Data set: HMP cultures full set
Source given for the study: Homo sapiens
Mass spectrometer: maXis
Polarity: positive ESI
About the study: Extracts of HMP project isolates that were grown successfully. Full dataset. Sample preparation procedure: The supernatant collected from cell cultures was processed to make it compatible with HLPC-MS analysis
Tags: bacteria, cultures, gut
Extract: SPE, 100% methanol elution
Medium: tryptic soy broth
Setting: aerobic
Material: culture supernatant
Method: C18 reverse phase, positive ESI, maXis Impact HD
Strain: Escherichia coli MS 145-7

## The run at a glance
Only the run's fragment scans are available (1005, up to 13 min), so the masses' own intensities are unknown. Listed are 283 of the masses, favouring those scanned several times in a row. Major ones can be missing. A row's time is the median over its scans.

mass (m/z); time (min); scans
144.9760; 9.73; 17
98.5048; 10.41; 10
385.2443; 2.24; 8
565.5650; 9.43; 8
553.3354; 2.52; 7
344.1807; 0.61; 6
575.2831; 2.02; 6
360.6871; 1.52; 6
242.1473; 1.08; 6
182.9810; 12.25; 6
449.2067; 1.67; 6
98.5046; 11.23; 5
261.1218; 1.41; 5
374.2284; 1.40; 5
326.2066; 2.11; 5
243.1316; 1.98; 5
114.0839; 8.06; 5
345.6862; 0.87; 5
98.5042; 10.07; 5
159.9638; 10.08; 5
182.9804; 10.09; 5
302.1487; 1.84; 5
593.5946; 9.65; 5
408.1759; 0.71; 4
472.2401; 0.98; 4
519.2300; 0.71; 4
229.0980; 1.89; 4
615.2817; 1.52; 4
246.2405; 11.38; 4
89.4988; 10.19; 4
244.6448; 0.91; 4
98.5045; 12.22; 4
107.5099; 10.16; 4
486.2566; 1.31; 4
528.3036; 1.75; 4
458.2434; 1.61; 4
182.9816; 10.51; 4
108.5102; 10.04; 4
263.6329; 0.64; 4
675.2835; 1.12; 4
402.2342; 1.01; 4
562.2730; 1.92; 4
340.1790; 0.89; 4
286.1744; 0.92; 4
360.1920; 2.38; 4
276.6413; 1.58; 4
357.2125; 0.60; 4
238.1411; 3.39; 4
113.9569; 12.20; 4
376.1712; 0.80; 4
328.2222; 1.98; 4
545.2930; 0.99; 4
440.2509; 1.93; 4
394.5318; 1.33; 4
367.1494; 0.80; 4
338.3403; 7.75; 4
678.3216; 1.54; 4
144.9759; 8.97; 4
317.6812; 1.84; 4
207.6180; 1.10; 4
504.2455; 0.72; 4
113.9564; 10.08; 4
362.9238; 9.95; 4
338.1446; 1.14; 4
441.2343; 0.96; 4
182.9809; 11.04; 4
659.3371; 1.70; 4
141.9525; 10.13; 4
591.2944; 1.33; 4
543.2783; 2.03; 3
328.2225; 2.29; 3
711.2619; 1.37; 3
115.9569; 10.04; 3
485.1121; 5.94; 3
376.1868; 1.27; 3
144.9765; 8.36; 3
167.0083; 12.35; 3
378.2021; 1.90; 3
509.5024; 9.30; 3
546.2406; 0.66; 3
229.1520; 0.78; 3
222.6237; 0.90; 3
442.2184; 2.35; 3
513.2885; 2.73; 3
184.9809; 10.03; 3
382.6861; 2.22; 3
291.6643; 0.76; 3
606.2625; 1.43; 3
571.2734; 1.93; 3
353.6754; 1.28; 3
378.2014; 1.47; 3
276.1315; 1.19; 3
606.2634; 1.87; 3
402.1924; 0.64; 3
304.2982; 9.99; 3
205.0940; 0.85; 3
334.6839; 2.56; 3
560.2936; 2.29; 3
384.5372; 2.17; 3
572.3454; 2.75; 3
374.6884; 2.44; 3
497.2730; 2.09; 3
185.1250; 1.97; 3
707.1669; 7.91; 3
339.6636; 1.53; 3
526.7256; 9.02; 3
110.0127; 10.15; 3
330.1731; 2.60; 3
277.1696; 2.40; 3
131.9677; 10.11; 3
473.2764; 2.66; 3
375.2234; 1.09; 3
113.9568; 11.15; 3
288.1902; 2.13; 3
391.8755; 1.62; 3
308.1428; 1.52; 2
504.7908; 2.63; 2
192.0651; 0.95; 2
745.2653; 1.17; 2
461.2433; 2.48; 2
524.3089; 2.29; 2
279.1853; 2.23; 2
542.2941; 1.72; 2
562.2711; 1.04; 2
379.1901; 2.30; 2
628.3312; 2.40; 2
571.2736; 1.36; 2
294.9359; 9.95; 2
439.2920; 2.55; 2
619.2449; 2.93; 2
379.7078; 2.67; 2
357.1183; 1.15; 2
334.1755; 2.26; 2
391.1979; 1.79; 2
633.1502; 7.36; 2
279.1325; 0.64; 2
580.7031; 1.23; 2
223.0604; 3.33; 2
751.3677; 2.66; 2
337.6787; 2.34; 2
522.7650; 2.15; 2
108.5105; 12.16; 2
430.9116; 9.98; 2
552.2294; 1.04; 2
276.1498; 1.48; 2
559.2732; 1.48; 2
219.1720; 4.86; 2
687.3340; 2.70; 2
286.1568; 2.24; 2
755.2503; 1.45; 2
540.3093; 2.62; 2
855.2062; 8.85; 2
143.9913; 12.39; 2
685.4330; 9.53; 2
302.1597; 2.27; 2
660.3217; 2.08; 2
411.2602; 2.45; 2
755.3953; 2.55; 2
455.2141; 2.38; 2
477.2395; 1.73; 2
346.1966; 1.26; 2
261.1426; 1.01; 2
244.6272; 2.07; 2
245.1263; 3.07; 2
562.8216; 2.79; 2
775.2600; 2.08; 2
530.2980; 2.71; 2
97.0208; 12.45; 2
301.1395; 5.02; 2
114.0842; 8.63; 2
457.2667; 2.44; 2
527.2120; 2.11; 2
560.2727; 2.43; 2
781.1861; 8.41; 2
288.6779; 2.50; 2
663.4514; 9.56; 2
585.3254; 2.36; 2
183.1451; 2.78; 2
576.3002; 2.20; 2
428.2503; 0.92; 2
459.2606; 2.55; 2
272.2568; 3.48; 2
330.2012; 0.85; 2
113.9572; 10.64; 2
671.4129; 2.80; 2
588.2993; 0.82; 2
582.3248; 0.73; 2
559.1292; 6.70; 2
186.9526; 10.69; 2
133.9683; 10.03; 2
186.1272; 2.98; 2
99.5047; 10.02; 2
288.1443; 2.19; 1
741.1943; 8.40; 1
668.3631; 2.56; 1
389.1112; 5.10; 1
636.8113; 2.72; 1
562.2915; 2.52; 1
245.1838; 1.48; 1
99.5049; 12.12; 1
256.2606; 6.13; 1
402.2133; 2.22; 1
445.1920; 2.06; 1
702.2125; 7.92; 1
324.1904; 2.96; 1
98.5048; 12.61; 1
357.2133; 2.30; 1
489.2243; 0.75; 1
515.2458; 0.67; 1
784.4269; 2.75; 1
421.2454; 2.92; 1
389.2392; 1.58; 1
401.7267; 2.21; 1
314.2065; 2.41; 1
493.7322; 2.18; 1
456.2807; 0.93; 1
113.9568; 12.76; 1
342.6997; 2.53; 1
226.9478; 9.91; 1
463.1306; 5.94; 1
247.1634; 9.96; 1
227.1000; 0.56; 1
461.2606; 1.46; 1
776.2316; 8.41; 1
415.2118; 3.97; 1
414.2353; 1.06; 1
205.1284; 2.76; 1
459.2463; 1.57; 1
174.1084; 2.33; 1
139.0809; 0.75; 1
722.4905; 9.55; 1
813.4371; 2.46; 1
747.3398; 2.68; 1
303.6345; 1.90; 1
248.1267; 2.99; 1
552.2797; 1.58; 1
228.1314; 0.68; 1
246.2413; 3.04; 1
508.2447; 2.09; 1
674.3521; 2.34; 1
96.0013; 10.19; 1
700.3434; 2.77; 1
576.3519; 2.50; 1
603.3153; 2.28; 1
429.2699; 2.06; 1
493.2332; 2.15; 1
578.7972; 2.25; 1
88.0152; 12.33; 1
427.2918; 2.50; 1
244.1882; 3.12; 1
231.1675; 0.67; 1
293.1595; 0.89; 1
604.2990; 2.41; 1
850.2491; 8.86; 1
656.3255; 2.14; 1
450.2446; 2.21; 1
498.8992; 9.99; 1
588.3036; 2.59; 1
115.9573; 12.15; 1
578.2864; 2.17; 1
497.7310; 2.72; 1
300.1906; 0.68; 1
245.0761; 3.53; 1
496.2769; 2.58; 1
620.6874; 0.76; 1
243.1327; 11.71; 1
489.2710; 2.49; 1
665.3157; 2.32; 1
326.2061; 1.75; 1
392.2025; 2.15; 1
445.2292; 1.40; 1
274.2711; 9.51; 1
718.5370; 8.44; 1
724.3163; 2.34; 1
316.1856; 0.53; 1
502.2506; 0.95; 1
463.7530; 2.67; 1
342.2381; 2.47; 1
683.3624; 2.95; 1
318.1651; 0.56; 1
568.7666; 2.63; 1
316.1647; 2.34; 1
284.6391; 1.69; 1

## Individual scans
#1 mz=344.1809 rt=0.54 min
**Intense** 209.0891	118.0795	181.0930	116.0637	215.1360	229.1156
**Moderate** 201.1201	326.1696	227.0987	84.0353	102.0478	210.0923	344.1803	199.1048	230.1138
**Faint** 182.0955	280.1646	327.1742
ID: Ion C15H26N3O6+, likely [M+H]+ of C15H25N3O6; structure open.

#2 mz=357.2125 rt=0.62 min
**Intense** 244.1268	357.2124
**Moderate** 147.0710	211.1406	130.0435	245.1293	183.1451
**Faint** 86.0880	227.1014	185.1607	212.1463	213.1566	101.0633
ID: [M+H]+ of C16H28N4O5; a weak lead is Ile-Pro-Gln, CCC(C)C(N)C(=O)N1CCCC1C(=O)NC(CCC(N)=O)C(=O)O or something close to it.
Fragment ions:
- 357.2124 = C16H29N4O5+ precursor
- 244.1268 = C10H18N3O4+ (loss of C6H11NO)
- 211.1406 = C6H19N4O4+ (loss of C10H10O)
Ranked candidates for C16H28N4O5 [M+H]+:
- Ile-Pro-Gln, CCC(C)C(N)C(=O)N1CCCC1C(=O)NC(CCC(N)=O)C(=O)O 0.26
- Leu-Pro-Gln, CC(C)CC(N)C(=O)N1CCCC1C(=O)NC(CCC(N)=O)C(=O)O 0.15
- something else 0.59

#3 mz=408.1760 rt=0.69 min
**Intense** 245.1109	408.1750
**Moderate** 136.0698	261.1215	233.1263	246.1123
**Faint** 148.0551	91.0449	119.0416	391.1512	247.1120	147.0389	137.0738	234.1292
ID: Ion C19H26N3O7+, likely [M+H]+ of C19H25N3O7; structure open.
Fragment ions:
- 408.1750 = C19H26N3O7+ precursor
- 261.1215 = C14H17N2O3+ (loss of C5H9NO4)
- 245.1109 = C10H17N2O5+ (loss of C9H9NO2)
- 233.1263 = C13H17N2O2+ (loss of C6H9NO5)
Ranked candidates for C19H25N3O7 [M+H]+:
- Tyr-Pro-Glu, NC(Cc1ccc(O)cc1)C(=O)N1CCCC1C(=O)NC(CCC(=O)O)C(=O)O 0.43
- something else 0.57

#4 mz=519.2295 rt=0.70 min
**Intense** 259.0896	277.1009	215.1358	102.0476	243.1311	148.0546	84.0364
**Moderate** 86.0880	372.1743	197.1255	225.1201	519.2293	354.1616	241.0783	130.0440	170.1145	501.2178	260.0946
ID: Ion C21H35N4O11+, likely [M+H]+ of C21H34N4O11; structure open. Likely class: Polypeptides.
Fragment ions:
- 519.2293 = C21H35N4O11+ precursor
- 501.2178 = C21H33N4O10+ (loss of H2O)
- 372.1743 = C16H26N3O7+ (loss of C5H9NO4)
- 277.1009 = C10H17N2O7+
- 243.1311 = C6H19N4O6+

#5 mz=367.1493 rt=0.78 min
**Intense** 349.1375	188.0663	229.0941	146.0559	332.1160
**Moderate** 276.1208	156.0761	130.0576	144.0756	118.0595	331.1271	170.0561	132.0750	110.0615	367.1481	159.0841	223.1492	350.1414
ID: Likely 1-beta-D-Glucopyranosyl-L-tryptophan, NC(Cc1cn(C2OC(CO)C(O)C(O)C2O)c2ccccc12)C(=O)O or a close isomer (C17H22N2O7, [M+H]+). This scan alone may not settle the call.
Fragment ions:
- 367.1481 = C17H23N2O7+ precursor
- 349.1375 = C17H21N2O6+ (loss of H2O)
- 331.1271 = C17H19N2O5+ (loss of 2 H2O)
- 276.1208 = C15H18NO4+ (loss of C2H5NO3)
- 229.0941 = C10H15NO5+•
- 170.0561 = C8H10O4+•
Ranked candidates for C17H22N2O7 [M+H]+:
- 1-beta-D-Glucopyranosyl-L-tryptophan, NC(Cc1cn(C2OC(CO)C(O)C(O)C2O)c2ccccc12)C(=O)O 0.45
- Tryptophan 2-C-mannoside, NC(Cc1c(C2OC(CO)C(O)C(O)C2O)[nH]c2ccccc12)C(=O)O 0.14
- NC(Cc1c[nH]c2ccccc12)C(=O)OC1C(O)OC(CO)C(O)C1O 0.04
- NC(Cc1c[nH]c2ccccc12)C(=O)OCC1OC(O)C(O)C(O)C1O 0.04
- something else 0.33

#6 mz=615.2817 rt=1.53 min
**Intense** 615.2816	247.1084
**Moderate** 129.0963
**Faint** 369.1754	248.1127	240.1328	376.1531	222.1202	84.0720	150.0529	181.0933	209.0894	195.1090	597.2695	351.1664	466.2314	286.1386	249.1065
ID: Ion C26H43N6O9S+, likely [M+H]+ of C26H42N6O9S; structure open. Likely class: Polypeptides.
Fragment ions:
- 615.2816 = C26H43N6O9S+ precursor
- 597.2695 = C26H41N6O8S+ (loss of H2O)
- 369.1754 = C16H25N4O6+
- 240.1328 = C11H18N3O3+
- 195.1090 = C5H15N4O4+
- 181.0933 = C4H13N4O4+
Ranked candidates for C26H42N6O9S [M+H]+:
- CSCCC(NC(=O)C1CCCN1C(=O)C(CCC(=O)O)NC(=O)C(CCCCN)NC(=O)C1CCC(=O)N1)C(=O)O (in silico) 0.23
- something else 0.77

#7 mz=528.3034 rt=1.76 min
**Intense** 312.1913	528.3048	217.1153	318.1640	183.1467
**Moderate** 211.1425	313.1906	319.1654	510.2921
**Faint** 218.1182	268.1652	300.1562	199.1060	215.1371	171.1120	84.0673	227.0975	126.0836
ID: Ion C24H42N5O8+, likely [M+H]+ of C24H41N5O8; structure open.
Fragment ions:
- 528.3048 = C24H42N5O8+ precursor
- 510.2921 = C24H40N5O7+ (loss of H2O)
- 318.1640 = C13H24N3O6+
- 312.1913 = C15H26N3O4+
- 268.1652 = C13H22N3O3+
- 211.1425 = C11H19N2O2+
- 171.1120 = C8H15N2O2+
Ranked candidates for C24H41N5O8 [M+H]+:
- CC(C)CC(NC(=O)C1CCCN1)C(=O)NC(C(=O)N1CCCC1C(=O)NC(C(=O)O)C(C)O)C(C)O (in silico) 0.13
- CCC(C)C(NC(=O)C1CCCN1)C(=O)NC(C(=O)N1CCCC1C(=O)NC(C(=O)O)C(C)O)C(C)O (in silico) 0.05
- something else 0.82

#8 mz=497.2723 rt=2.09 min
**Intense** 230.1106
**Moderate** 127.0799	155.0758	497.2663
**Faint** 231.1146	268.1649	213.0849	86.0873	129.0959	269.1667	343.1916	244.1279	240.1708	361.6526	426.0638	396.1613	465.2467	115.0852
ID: [M+H]+ of C22H36N6O7; a weak lead is CCC(C)C(NC(=O)C1CCCN1C(=O)CN)C(=O)N1CCCC1C(=O)NC(CC(N)=O)C(=O)O or something close to it. Likely class: Polypeptides.
Fragment ions:
- 497.2663 = C22H37N6O7+ precursor
- 268.1649 = C13H22N3O3+
Ranked candidates for C22H36N6O7 [M+H]+:
- CCC(C)C(NC(=O)C1CCCN1C(=O)CN)C(=O)N1CCCC1C(=O)NC(CC(N)=O)C(=O)O 0.10
- CCC(C)C(NC(=O)CNC(=O)C1CCCN1)C(=O)N1CCCC1C(=O)NC(CC(N)=O)C(=O)O (in silico) 0.03
- something else 0.87

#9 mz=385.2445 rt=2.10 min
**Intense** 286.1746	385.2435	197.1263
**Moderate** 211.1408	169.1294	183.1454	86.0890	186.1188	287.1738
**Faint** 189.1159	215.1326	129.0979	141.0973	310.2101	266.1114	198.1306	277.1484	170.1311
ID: Ion C18H33N4O5+, likely [M+H]+ of C18H32N4O5; structure open. Likely class: Polypeptides.
Fragment ions:
- 385.2435 = C18H33N4O5+ precursor
- 310.2101 = C16H28N3O3+ (loss of C2H5NO2)
- 287.1738 = C17H23N2O2+
- 286.1746 = C13H24N3O4+ (loss of C5H9NO)
- 277.1484 = C10H21N4O5+ (loss of C8H12)
- 211.1408 = C6H19N4O4+ (loss of C12H14O)
Ranked candidates for C18H32N4O5 [M+H]+:
- CC(C)CC(NC(=O)C1CCCN1C(=O)C(N)C(C)C)C(=O)NCC(=O)O (in silico) 0.07
- CCC(C)C(NC(=O)C1CCCN1C(=O)C(N)C(C)C)C(=O)NCC(=O)O (in silico) 0.04
- something else 0.89

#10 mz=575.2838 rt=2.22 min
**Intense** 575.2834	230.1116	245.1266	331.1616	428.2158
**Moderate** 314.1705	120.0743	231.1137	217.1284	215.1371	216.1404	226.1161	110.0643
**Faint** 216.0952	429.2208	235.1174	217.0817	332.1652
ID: [M+H]+ of C27H38N6O8; a weak lead is NC(=O)CCC(NC(=O)C1CCCN1C(=O)C1CCCN1C(=O)C(N)Cc1ccccc1)C(=O)NC(CO)C(=O)O or something close to it. Likely class: Polypeptides. This scan alone may not settle the call.
Fragment ions:
- 575.2834 = C27H39N6O8+ precursor
- 314.1705 = C14H24N3O5+
- 217.1284 = C8H17N4O3+
- 216.0952 = C6H12N6O3+•

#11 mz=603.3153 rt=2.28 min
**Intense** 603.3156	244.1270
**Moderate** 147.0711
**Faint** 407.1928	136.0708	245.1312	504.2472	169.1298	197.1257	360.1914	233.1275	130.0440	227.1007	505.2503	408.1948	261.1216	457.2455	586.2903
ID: Likely CC(C)C(N)C(=O)N1CCCC1C(=O)NC(Cc1ccc(O)cc1)C(=O)N1CCCC1C(=O)NC(CCC(N)=O)C(=O)O or a close isomer (C29H42N6O8, [M+H]+). Likely class: Polypeptides.
Fragment ions:
- 603.3156 = C29H43N6O8+ precursor
- 360.1914 = C19H26N3O4+
- 233.1275 = C13H17N2O2+
- 136.0708 = C3H10N3O3+

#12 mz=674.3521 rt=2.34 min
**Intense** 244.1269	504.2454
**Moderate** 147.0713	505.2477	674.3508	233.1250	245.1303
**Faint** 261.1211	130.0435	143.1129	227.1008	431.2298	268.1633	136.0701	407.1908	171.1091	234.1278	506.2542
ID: [M+H]+ of C32H47N7O9; a weak lead is CC(N)C(=O)NC(C(=O)N1CCCC1C(=O)NC(Cc1ccc(O)cc1)C(=O)N1CCCC1C(=O)NC(CCC(N)=O)C(=O)O)C(C)C or something close to it.

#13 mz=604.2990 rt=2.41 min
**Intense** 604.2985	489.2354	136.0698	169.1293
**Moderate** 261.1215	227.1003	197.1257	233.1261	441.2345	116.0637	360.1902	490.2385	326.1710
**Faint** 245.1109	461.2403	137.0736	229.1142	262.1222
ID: Likely beta-casochemotide-1, CC(C)C(NC(=O)C1CCCN1C(=O)C(N)Cc1ccc(O)cc1)C(=O)NC(CCC(=O)O)C(=O)N1CCCC1C(=O)O or a close isomer (C29H41N5O9, [M+H]+). Likely class: Polypeptides.
Fragment ions:
- 604.2985 = C29H42N5O9+ precursor
- 360.1902 = C19H26N3O4+
- 326.1710 = C15H24N3O5+
- 261.1215 = C14H17N2O3+
- 229.1142 = C5H17N4O6+
- 197.1257 = C8H15N5O+•

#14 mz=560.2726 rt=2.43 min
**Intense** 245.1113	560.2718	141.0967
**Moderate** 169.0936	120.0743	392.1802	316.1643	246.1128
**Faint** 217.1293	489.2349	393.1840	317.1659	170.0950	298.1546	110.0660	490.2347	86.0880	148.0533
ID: Likely CC(N)C(=O)N1CCCC1C(=O)NC(Cc1ccccc1)C(=O)N1CCCC1C(=O)NC(CCC(=O)O)C(=O)O or a close isomer (C27H37N5O8, [M+H]+).
Fragment ions:
- 560.2718 = C27H38N5O8+ precursor
- 489.2349 = C24H33N4O7+ (loss of C3H5NO)
- 392.1802 = C19H26N3O6+ (loss of C8H12N2O2)
- 316.1643 = C17H22N3O3+
- 217.1293 = C8H17N4O3+

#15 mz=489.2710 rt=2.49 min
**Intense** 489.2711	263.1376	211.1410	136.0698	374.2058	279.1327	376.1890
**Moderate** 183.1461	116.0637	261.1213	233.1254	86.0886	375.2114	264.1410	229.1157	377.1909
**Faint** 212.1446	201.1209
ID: [M+H]+ of C25H36N4O6; a weak lead is CC(C)CC(N)C(=O)N1CCCC1C(=O)NC(Cc1ccc(O)cc1)C(=O)N1CCCC1C(=O)O or something close to it.
Fragment ions:
- 489.2711 = C25H37N4O6+ precursor
- 376.1890 = C24H26NO3+
- 374.2058 = C20H28N3O4+ (loss of C5H9NO2)
- 279.1327 = C14H19N2O4+
- 263.1376 = C14H19N2O3+
- 261.1213 = C14H17N2O3+
- 211.1410 = C6H19N4O4+
Ranked candidates for C25H36N4O6 [M+H]+:
- CC(C)CC(N)C(=O)N1CCCC1C(=O)NC(Cc1ccc(O)cc1)C(=O)N1CCCC1C(=O)O 0.12
- something else 0.88

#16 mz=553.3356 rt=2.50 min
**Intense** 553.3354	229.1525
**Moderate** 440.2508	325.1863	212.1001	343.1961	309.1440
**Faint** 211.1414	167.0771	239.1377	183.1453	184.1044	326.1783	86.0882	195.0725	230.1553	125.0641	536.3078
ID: Ion C26H45N6O7+, likely [M+H]+ of C26H44N6O7; structure open.
Fragment ions:
- 553.3354 = C26H45N6O7+ precursor
- 536.3078 = C26H42N5O7+ (loss of NH3)
- 343.1961 = C15H27N4O5+
- 325.1863 = C15H25N4O4+
- 309.1440 = C15H21N2O5+
- 239.1377 = C12H19N2O3+
- 211.1414 = C9H17N5O+•
- 195.0725 = C4H11N4O5+

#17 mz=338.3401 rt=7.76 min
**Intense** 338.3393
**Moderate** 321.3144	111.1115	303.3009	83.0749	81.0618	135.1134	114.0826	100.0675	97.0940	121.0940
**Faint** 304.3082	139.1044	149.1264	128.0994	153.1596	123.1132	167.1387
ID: Probably FA 22:1 amide, C22H43NO, as [M+H]+.

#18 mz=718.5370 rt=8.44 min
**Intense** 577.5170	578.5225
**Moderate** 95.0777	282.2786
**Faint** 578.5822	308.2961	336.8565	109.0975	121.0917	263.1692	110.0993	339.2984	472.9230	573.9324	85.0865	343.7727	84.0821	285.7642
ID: Fragments are those of a phosphatidylethanolamine. Mass fits PE 34:1, C39H76NO8P, as [M+H]+.
Fragment ions:
- 578.5822 = C38H76NO2+ (loss of CHO6P)
- 577.5170 = C37H69O4+ (loss of C2H8NO4P)
- 308.2961 = C20H38NO+
- 282.2786 = C18H36NO+

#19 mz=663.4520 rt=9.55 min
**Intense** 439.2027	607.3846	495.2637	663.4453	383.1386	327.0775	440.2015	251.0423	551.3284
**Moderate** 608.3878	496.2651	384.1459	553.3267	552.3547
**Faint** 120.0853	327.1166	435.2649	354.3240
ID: Level 3: C42H63O4P | [M+H]+ | Tris(2,4-di-tert-butylphenyl)phosphate or isomer | CC(C)(C)c1ccc(OP(=O)(Oc2ccc(C(C)(C)C)cc2C(C)(C)C)Oc2ccc(C(C)(C)C)cc2C(C)(C)C)c(C(C)(C)C)c1.
Fragment ions:
- 663.4453 = C42H64O4P+ precursor
- 551.3284 = C34H48O4P+ (loss of C8H16)
- 495.2637 = C30H40O4P+ (loss of C12H24)
- 439.2027 = C26H32O4P+
- 384.1459 = C22H25O4P+•
- 383.1386 = C22H24O4P+

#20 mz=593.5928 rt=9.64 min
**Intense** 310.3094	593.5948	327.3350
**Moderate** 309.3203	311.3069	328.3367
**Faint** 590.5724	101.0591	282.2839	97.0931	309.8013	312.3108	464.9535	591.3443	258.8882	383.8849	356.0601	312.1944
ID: Likely CCCCCCCCCCCCCCCCCC(=O)NCCNC(=O)CCCCCCCCCCCCCCCCC or a close isomer (C38H76N2O2, [M+H]+). Likely class: Fatty Acyls.
Fragment ions:
- 593.5948 = C38H77N2O2+ precursor
- 327.3350 = C20H43N2O+
- 311.3069 = C19H39N2O+
- 310.3094 = C20H40NO+

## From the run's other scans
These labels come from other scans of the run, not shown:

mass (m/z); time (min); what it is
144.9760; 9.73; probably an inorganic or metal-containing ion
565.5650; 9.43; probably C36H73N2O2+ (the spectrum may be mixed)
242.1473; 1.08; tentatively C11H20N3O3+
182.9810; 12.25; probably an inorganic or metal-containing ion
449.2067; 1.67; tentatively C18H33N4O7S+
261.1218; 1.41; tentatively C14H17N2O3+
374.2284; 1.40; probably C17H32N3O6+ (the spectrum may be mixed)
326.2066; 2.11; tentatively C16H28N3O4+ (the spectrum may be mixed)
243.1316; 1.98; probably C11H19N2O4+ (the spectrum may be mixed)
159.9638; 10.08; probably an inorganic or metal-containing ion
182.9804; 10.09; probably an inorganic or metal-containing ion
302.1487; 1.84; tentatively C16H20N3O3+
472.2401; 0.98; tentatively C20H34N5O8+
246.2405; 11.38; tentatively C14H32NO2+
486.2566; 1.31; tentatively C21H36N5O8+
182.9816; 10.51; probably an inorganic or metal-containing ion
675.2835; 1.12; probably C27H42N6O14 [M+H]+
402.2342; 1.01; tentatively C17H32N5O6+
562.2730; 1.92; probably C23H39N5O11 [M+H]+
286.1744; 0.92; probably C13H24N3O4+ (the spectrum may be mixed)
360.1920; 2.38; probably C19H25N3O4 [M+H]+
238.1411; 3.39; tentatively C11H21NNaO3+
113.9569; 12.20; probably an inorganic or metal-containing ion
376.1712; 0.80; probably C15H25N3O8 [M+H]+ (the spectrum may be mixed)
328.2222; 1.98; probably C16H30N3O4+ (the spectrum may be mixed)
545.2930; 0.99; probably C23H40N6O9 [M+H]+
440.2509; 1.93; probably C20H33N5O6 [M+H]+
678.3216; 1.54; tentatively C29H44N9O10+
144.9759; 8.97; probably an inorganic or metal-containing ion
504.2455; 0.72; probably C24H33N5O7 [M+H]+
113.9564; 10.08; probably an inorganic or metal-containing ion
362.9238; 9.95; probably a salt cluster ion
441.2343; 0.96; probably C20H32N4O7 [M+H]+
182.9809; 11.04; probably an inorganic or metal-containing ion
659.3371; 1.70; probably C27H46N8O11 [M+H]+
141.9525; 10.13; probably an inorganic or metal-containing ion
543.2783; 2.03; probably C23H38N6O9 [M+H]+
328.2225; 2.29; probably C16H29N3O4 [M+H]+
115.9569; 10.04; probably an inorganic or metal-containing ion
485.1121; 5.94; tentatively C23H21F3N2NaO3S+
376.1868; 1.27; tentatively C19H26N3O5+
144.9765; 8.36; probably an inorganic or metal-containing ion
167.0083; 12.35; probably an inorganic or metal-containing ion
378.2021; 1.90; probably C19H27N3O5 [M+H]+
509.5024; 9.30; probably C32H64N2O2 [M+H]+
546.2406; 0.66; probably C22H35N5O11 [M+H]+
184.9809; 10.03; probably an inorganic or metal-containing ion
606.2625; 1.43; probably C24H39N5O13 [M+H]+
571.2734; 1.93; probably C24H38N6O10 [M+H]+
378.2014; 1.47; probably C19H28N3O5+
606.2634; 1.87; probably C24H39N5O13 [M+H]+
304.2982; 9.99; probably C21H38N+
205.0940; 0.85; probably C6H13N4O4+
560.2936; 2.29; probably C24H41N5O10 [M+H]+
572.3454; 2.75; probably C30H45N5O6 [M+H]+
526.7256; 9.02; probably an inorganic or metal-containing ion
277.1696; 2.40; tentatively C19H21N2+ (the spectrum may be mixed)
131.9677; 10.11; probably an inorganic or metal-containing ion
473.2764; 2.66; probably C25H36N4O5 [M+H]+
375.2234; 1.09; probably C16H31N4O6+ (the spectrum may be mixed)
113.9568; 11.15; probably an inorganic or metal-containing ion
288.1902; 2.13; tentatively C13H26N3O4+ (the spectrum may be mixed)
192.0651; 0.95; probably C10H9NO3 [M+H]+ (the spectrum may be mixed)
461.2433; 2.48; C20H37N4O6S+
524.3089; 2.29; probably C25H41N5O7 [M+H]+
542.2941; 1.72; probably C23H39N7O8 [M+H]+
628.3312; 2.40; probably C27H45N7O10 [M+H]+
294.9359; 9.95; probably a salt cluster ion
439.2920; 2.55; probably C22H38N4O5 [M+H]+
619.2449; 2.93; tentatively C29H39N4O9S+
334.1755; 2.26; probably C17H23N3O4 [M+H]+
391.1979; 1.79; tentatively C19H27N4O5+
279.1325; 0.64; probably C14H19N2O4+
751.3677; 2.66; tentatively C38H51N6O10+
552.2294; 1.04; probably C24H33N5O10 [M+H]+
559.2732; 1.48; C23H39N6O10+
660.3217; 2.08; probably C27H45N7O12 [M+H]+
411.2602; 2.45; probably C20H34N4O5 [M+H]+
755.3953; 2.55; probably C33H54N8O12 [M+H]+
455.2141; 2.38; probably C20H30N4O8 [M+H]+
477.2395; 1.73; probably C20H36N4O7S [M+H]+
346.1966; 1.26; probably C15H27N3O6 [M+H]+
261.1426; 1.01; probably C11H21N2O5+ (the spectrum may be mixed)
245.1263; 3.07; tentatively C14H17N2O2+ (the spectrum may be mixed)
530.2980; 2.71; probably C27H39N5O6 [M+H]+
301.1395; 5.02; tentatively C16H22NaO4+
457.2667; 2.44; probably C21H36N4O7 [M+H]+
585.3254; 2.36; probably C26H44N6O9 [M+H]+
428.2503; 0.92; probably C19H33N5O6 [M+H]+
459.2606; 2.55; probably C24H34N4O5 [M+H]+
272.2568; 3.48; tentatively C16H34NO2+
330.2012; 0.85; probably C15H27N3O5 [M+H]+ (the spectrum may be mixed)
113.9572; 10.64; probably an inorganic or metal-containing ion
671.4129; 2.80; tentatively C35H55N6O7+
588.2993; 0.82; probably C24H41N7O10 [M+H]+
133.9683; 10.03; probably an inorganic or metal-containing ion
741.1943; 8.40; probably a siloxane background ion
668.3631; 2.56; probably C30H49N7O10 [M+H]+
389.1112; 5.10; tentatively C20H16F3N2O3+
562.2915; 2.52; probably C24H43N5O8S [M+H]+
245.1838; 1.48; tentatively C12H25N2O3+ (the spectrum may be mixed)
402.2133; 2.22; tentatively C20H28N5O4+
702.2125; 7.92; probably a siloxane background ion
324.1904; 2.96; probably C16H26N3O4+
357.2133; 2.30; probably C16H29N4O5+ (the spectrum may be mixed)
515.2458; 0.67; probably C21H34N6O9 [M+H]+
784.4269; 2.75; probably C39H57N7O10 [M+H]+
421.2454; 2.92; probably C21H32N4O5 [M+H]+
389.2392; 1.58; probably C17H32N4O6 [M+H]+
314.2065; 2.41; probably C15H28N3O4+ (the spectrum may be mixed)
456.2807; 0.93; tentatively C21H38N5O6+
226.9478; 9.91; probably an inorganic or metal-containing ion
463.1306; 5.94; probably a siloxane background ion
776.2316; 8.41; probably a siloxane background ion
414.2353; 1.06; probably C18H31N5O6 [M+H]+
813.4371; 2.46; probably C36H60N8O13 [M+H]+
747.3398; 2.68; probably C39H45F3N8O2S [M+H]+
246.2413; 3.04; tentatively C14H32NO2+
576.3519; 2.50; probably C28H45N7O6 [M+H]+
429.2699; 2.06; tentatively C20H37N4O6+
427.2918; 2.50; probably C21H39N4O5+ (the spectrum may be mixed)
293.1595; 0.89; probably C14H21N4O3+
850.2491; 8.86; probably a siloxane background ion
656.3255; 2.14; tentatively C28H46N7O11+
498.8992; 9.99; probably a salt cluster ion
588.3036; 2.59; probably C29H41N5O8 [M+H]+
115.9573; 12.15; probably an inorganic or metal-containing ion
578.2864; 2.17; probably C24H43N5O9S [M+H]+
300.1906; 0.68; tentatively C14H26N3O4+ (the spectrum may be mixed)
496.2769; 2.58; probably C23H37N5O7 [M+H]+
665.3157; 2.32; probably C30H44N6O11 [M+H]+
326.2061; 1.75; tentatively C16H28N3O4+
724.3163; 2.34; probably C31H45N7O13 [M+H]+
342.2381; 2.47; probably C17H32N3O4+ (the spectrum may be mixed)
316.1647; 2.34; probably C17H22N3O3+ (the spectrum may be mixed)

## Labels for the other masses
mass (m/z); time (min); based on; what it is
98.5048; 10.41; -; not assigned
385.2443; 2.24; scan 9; probably C18H32N4O5 [M+H]+
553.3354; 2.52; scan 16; probably C26H44N6O7 [M+H]+
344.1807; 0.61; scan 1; probably C15H25N3O6 [M+H]+
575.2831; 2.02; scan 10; tentatively NC(=O)CCC(NC(=O)C1CCCN1C(=O)C1CCCN1C(=O)C(N)Cc1ccccc1)C(=O)NC(CO)C(=O)O or an isomer, C27H38N6O8 [M+H]+
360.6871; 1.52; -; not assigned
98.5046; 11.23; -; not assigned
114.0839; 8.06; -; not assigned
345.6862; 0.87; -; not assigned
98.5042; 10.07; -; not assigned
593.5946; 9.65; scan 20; likely CCCCCCCCCCCCCCCCCC(=O)NCCNC(=O)CCCCCCCCCCCCCCCCC or an isomer, C38H76N2O2 [M+H]+, usually a lab contaminant
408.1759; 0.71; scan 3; probably C19H25N3O7 [M+H]+
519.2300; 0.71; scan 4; probably C21H34N4O11 [M+H]+
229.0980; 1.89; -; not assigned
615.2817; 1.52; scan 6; probably C26H42N6O9S [M+H]+
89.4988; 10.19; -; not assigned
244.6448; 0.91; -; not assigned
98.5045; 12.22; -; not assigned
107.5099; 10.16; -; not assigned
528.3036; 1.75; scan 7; probably C24H41N5O8 [M+H]+
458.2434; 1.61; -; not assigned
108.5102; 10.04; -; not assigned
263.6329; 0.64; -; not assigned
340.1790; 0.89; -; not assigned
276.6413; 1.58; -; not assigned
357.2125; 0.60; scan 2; tentatively Ile-Pro-Gln or an isomer, C16H28N4O5 [M+H]+
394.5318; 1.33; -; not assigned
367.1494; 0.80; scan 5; likely 1-beta-D-Glucopyranosyl-L-tryptophan or an isomer, C17H22N2O7 [M+H]+
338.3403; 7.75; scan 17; likely FA 22:1 amide, C22H43NO [M+H]+, usually a lab contaminant
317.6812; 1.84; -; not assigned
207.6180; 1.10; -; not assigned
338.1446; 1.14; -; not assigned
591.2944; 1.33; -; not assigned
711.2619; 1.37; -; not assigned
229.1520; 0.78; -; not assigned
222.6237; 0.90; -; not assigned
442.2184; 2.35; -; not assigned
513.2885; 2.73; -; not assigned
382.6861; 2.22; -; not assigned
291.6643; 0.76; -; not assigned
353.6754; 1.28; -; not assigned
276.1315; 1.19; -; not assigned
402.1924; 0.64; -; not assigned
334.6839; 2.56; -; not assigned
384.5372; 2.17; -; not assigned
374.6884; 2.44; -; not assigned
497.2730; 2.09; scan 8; tentatively CCC(C)C(NC(=O)C1CCCN1C(=O)CN)C(=O)N1CCCC1C(=O)NC(CC(N)=O)C(=O)O or an isomer, C22H36N6O7 [M+H]+
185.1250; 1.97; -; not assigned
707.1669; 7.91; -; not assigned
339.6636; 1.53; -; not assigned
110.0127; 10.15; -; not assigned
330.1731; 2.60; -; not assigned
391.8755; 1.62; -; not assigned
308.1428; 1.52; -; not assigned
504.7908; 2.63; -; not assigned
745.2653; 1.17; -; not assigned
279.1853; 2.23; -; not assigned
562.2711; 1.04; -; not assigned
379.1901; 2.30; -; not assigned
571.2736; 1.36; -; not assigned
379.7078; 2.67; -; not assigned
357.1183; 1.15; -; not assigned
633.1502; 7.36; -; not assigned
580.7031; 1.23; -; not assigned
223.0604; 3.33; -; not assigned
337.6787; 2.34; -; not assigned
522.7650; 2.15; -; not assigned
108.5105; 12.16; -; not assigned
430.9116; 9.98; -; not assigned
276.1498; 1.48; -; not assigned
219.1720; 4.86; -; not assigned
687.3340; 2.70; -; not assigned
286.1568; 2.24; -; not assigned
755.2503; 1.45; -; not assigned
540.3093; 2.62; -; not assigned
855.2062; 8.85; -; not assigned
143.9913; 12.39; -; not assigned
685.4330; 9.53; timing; probably [M+Na]+ of the molecule that gives 663.4514 (tentatively Tris(2,4-di-tert-butylphenyl)phosphate or an isomer), usually a lab contaminant
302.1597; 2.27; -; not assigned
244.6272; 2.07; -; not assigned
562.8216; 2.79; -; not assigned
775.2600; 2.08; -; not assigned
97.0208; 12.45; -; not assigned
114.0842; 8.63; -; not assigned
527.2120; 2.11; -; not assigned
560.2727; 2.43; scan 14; likely CC(N)C(=O)N1CCCC1C(=O)NC(Cc1ccccc1)C(=O)N1CCCC1C(=O)NC(CCC(=O)O)C(=O)O or an isomer, C27H37N5O8 [M+H]+
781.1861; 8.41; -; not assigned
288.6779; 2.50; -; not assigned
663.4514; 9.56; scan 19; tentatively Tris(2,4-di-tert-butylphenyl)phosphate or an isomer, C42H63O4P [M+H]+, usually a lab contaminant
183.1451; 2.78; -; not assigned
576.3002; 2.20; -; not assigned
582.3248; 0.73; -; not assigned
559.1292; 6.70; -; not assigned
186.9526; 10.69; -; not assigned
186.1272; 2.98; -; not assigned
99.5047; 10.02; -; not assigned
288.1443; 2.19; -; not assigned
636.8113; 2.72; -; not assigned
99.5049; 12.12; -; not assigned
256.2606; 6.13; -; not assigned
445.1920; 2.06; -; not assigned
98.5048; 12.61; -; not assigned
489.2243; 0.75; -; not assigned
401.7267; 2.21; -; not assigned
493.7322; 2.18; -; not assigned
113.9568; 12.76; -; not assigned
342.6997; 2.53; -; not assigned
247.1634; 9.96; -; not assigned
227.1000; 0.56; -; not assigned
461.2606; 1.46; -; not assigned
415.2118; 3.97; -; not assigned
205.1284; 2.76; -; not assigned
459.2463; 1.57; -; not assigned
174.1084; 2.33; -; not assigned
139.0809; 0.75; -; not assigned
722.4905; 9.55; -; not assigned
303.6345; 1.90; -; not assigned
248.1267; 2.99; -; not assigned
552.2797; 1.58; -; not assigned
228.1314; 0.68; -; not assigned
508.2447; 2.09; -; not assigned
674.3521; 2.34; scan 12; tentatively CC(N)C(=O)NC(C(=O)N1CCCC1C(=O)NC(Cc1ccc(O)cc1)C(=O)N1CCCC1C(=O)NC(CCC(N)=O)C(=O)O)C(C)C or an isomer, C32H47N7O9 [M+H]+
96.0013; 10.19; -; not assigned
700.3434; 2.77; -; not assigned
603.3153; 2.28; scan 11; likely CC(C)C(N)C(=O)N1CCCC1C(=O)NC(Cc1ccc(O)cc1)C(=O)N1CCCC1C(=O)NC(CCC(N)=O)C(=O)O or an isomer, C29H42N6O8 [M+H]+
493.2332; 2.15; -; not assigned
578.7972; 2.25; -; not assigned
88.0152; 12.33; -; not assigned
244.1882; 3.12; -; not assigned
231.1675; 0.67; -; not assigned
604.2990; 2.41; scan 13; likely beta-casochemotide-1 or an isomer, C29H41N5O9 [M+H]+
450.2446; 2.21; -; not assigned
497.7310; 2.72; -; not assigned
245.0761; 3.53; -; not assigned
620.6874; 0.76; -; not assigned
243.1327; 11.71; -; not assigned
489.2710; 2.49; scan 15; tentatively CC(C)CC(N)C(=O)N1CCCC1C(=O)NC(Cc1ccc(O)cc1)C(=O)N1CCCC1C(=O)O or an isomer, C25H36N4O6 [M+H]+
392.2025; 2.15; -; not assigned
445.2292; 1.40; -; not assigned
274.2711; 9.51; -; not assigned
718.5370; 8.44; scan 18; PE 34:1, C39H76NO8P [M+H]+
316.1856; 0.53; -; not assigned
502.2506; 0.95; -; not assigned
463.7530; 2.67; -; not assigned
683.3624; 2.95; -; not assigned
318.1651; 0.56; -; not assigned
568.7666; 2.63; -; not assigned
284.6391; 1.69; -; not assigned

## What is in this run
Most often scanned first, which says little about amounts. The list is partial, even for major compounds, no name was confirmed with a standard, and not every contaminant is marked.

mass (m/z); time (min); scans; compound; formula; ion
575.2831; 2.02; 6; tentatively NC(=O)CCC(NC(=O)C1CCCN1C(=O)C1CCCN1C(=O)C(N)Cc1ccccc1)C(=O)NC(CO)C(=O)O or an isomer; C27H38N6O8; [M+H]+
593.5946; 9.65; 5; likely CCCCCCCCCCCCCCCCCC(=O)NCCNC(=O)CCCCCCCCCCCCCCCCC or an isomer, usually a lab contaminant; C38H76N2O2; [M+H]+
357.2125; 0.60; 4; tentatively Ile-Pro-Gln or an isomer; C16H28N4O5; [M+H]+
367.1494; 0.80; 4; likely 1-beta-D-Glucopyranosyl-L-tryptophan or an isomer; C17H22N2O7; [M+H]+
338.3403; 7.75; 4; likely FA 22:1 amide, usually a lab contaminant; C22H43NO; [M+H]+
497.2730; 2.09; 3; tentatively CCC(C)C(NC(=O)C1CCCN1C(=O)CN)C(=O)N1CCCC1C(=O)NC(CC(N)=O)C(=O)O or an isomer; C22H36N6O7; [M+H]+
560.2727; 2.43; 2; likely CC(N)C(=O)N1CCCC1C(=O)NC(Cc1ccccc1)C(=O)N1CCCC1C(=O)NC(CCC(=O)O)C(=O)O or an isomer; C27H37N5O8; [M+H]+
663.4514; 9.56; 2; tentatively Tris(2,4-di-tert-butylphenyl)phosphate or an isomer, usually a lab contaminant; C42H63O4P; [M+H]+
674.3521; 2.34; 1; tentatively CC(N)C(=O)NC(C(=O)N1CCCC1C(=O)NC(Cc1ccc(O)cc1)C(=O)N1CCCC1C(=O)NC(CCC(N)=O)C(=O)O)C(C)C or an isomer; C32H47N7O9; [M+H]+
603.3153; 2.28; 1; likely CC(C)C(N)C(=O)N1CCCC1C(=O)NC(Cc1ccc(O)cc1)C(=O)N1CCCC1C(=O)NC(CCC(N)=O)C(=O)O or an isomer; C29H42N6O8; [M+H]+
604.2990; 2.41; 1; likely beta-casochemotide-1 or an isomer; C29H41N5O9; [M+H]+
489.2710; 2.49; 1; tentatively CC(C)CC(N)C(=O)N1CCCC1C(=O)NC(Cc1ccc(O)cc1)C(=O)N1CCCC1C(=O)O or an isomer; C25H36N4O6; [M+H]+
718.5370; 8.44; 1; PE 34:1; C39H76NO8P; [M+H]+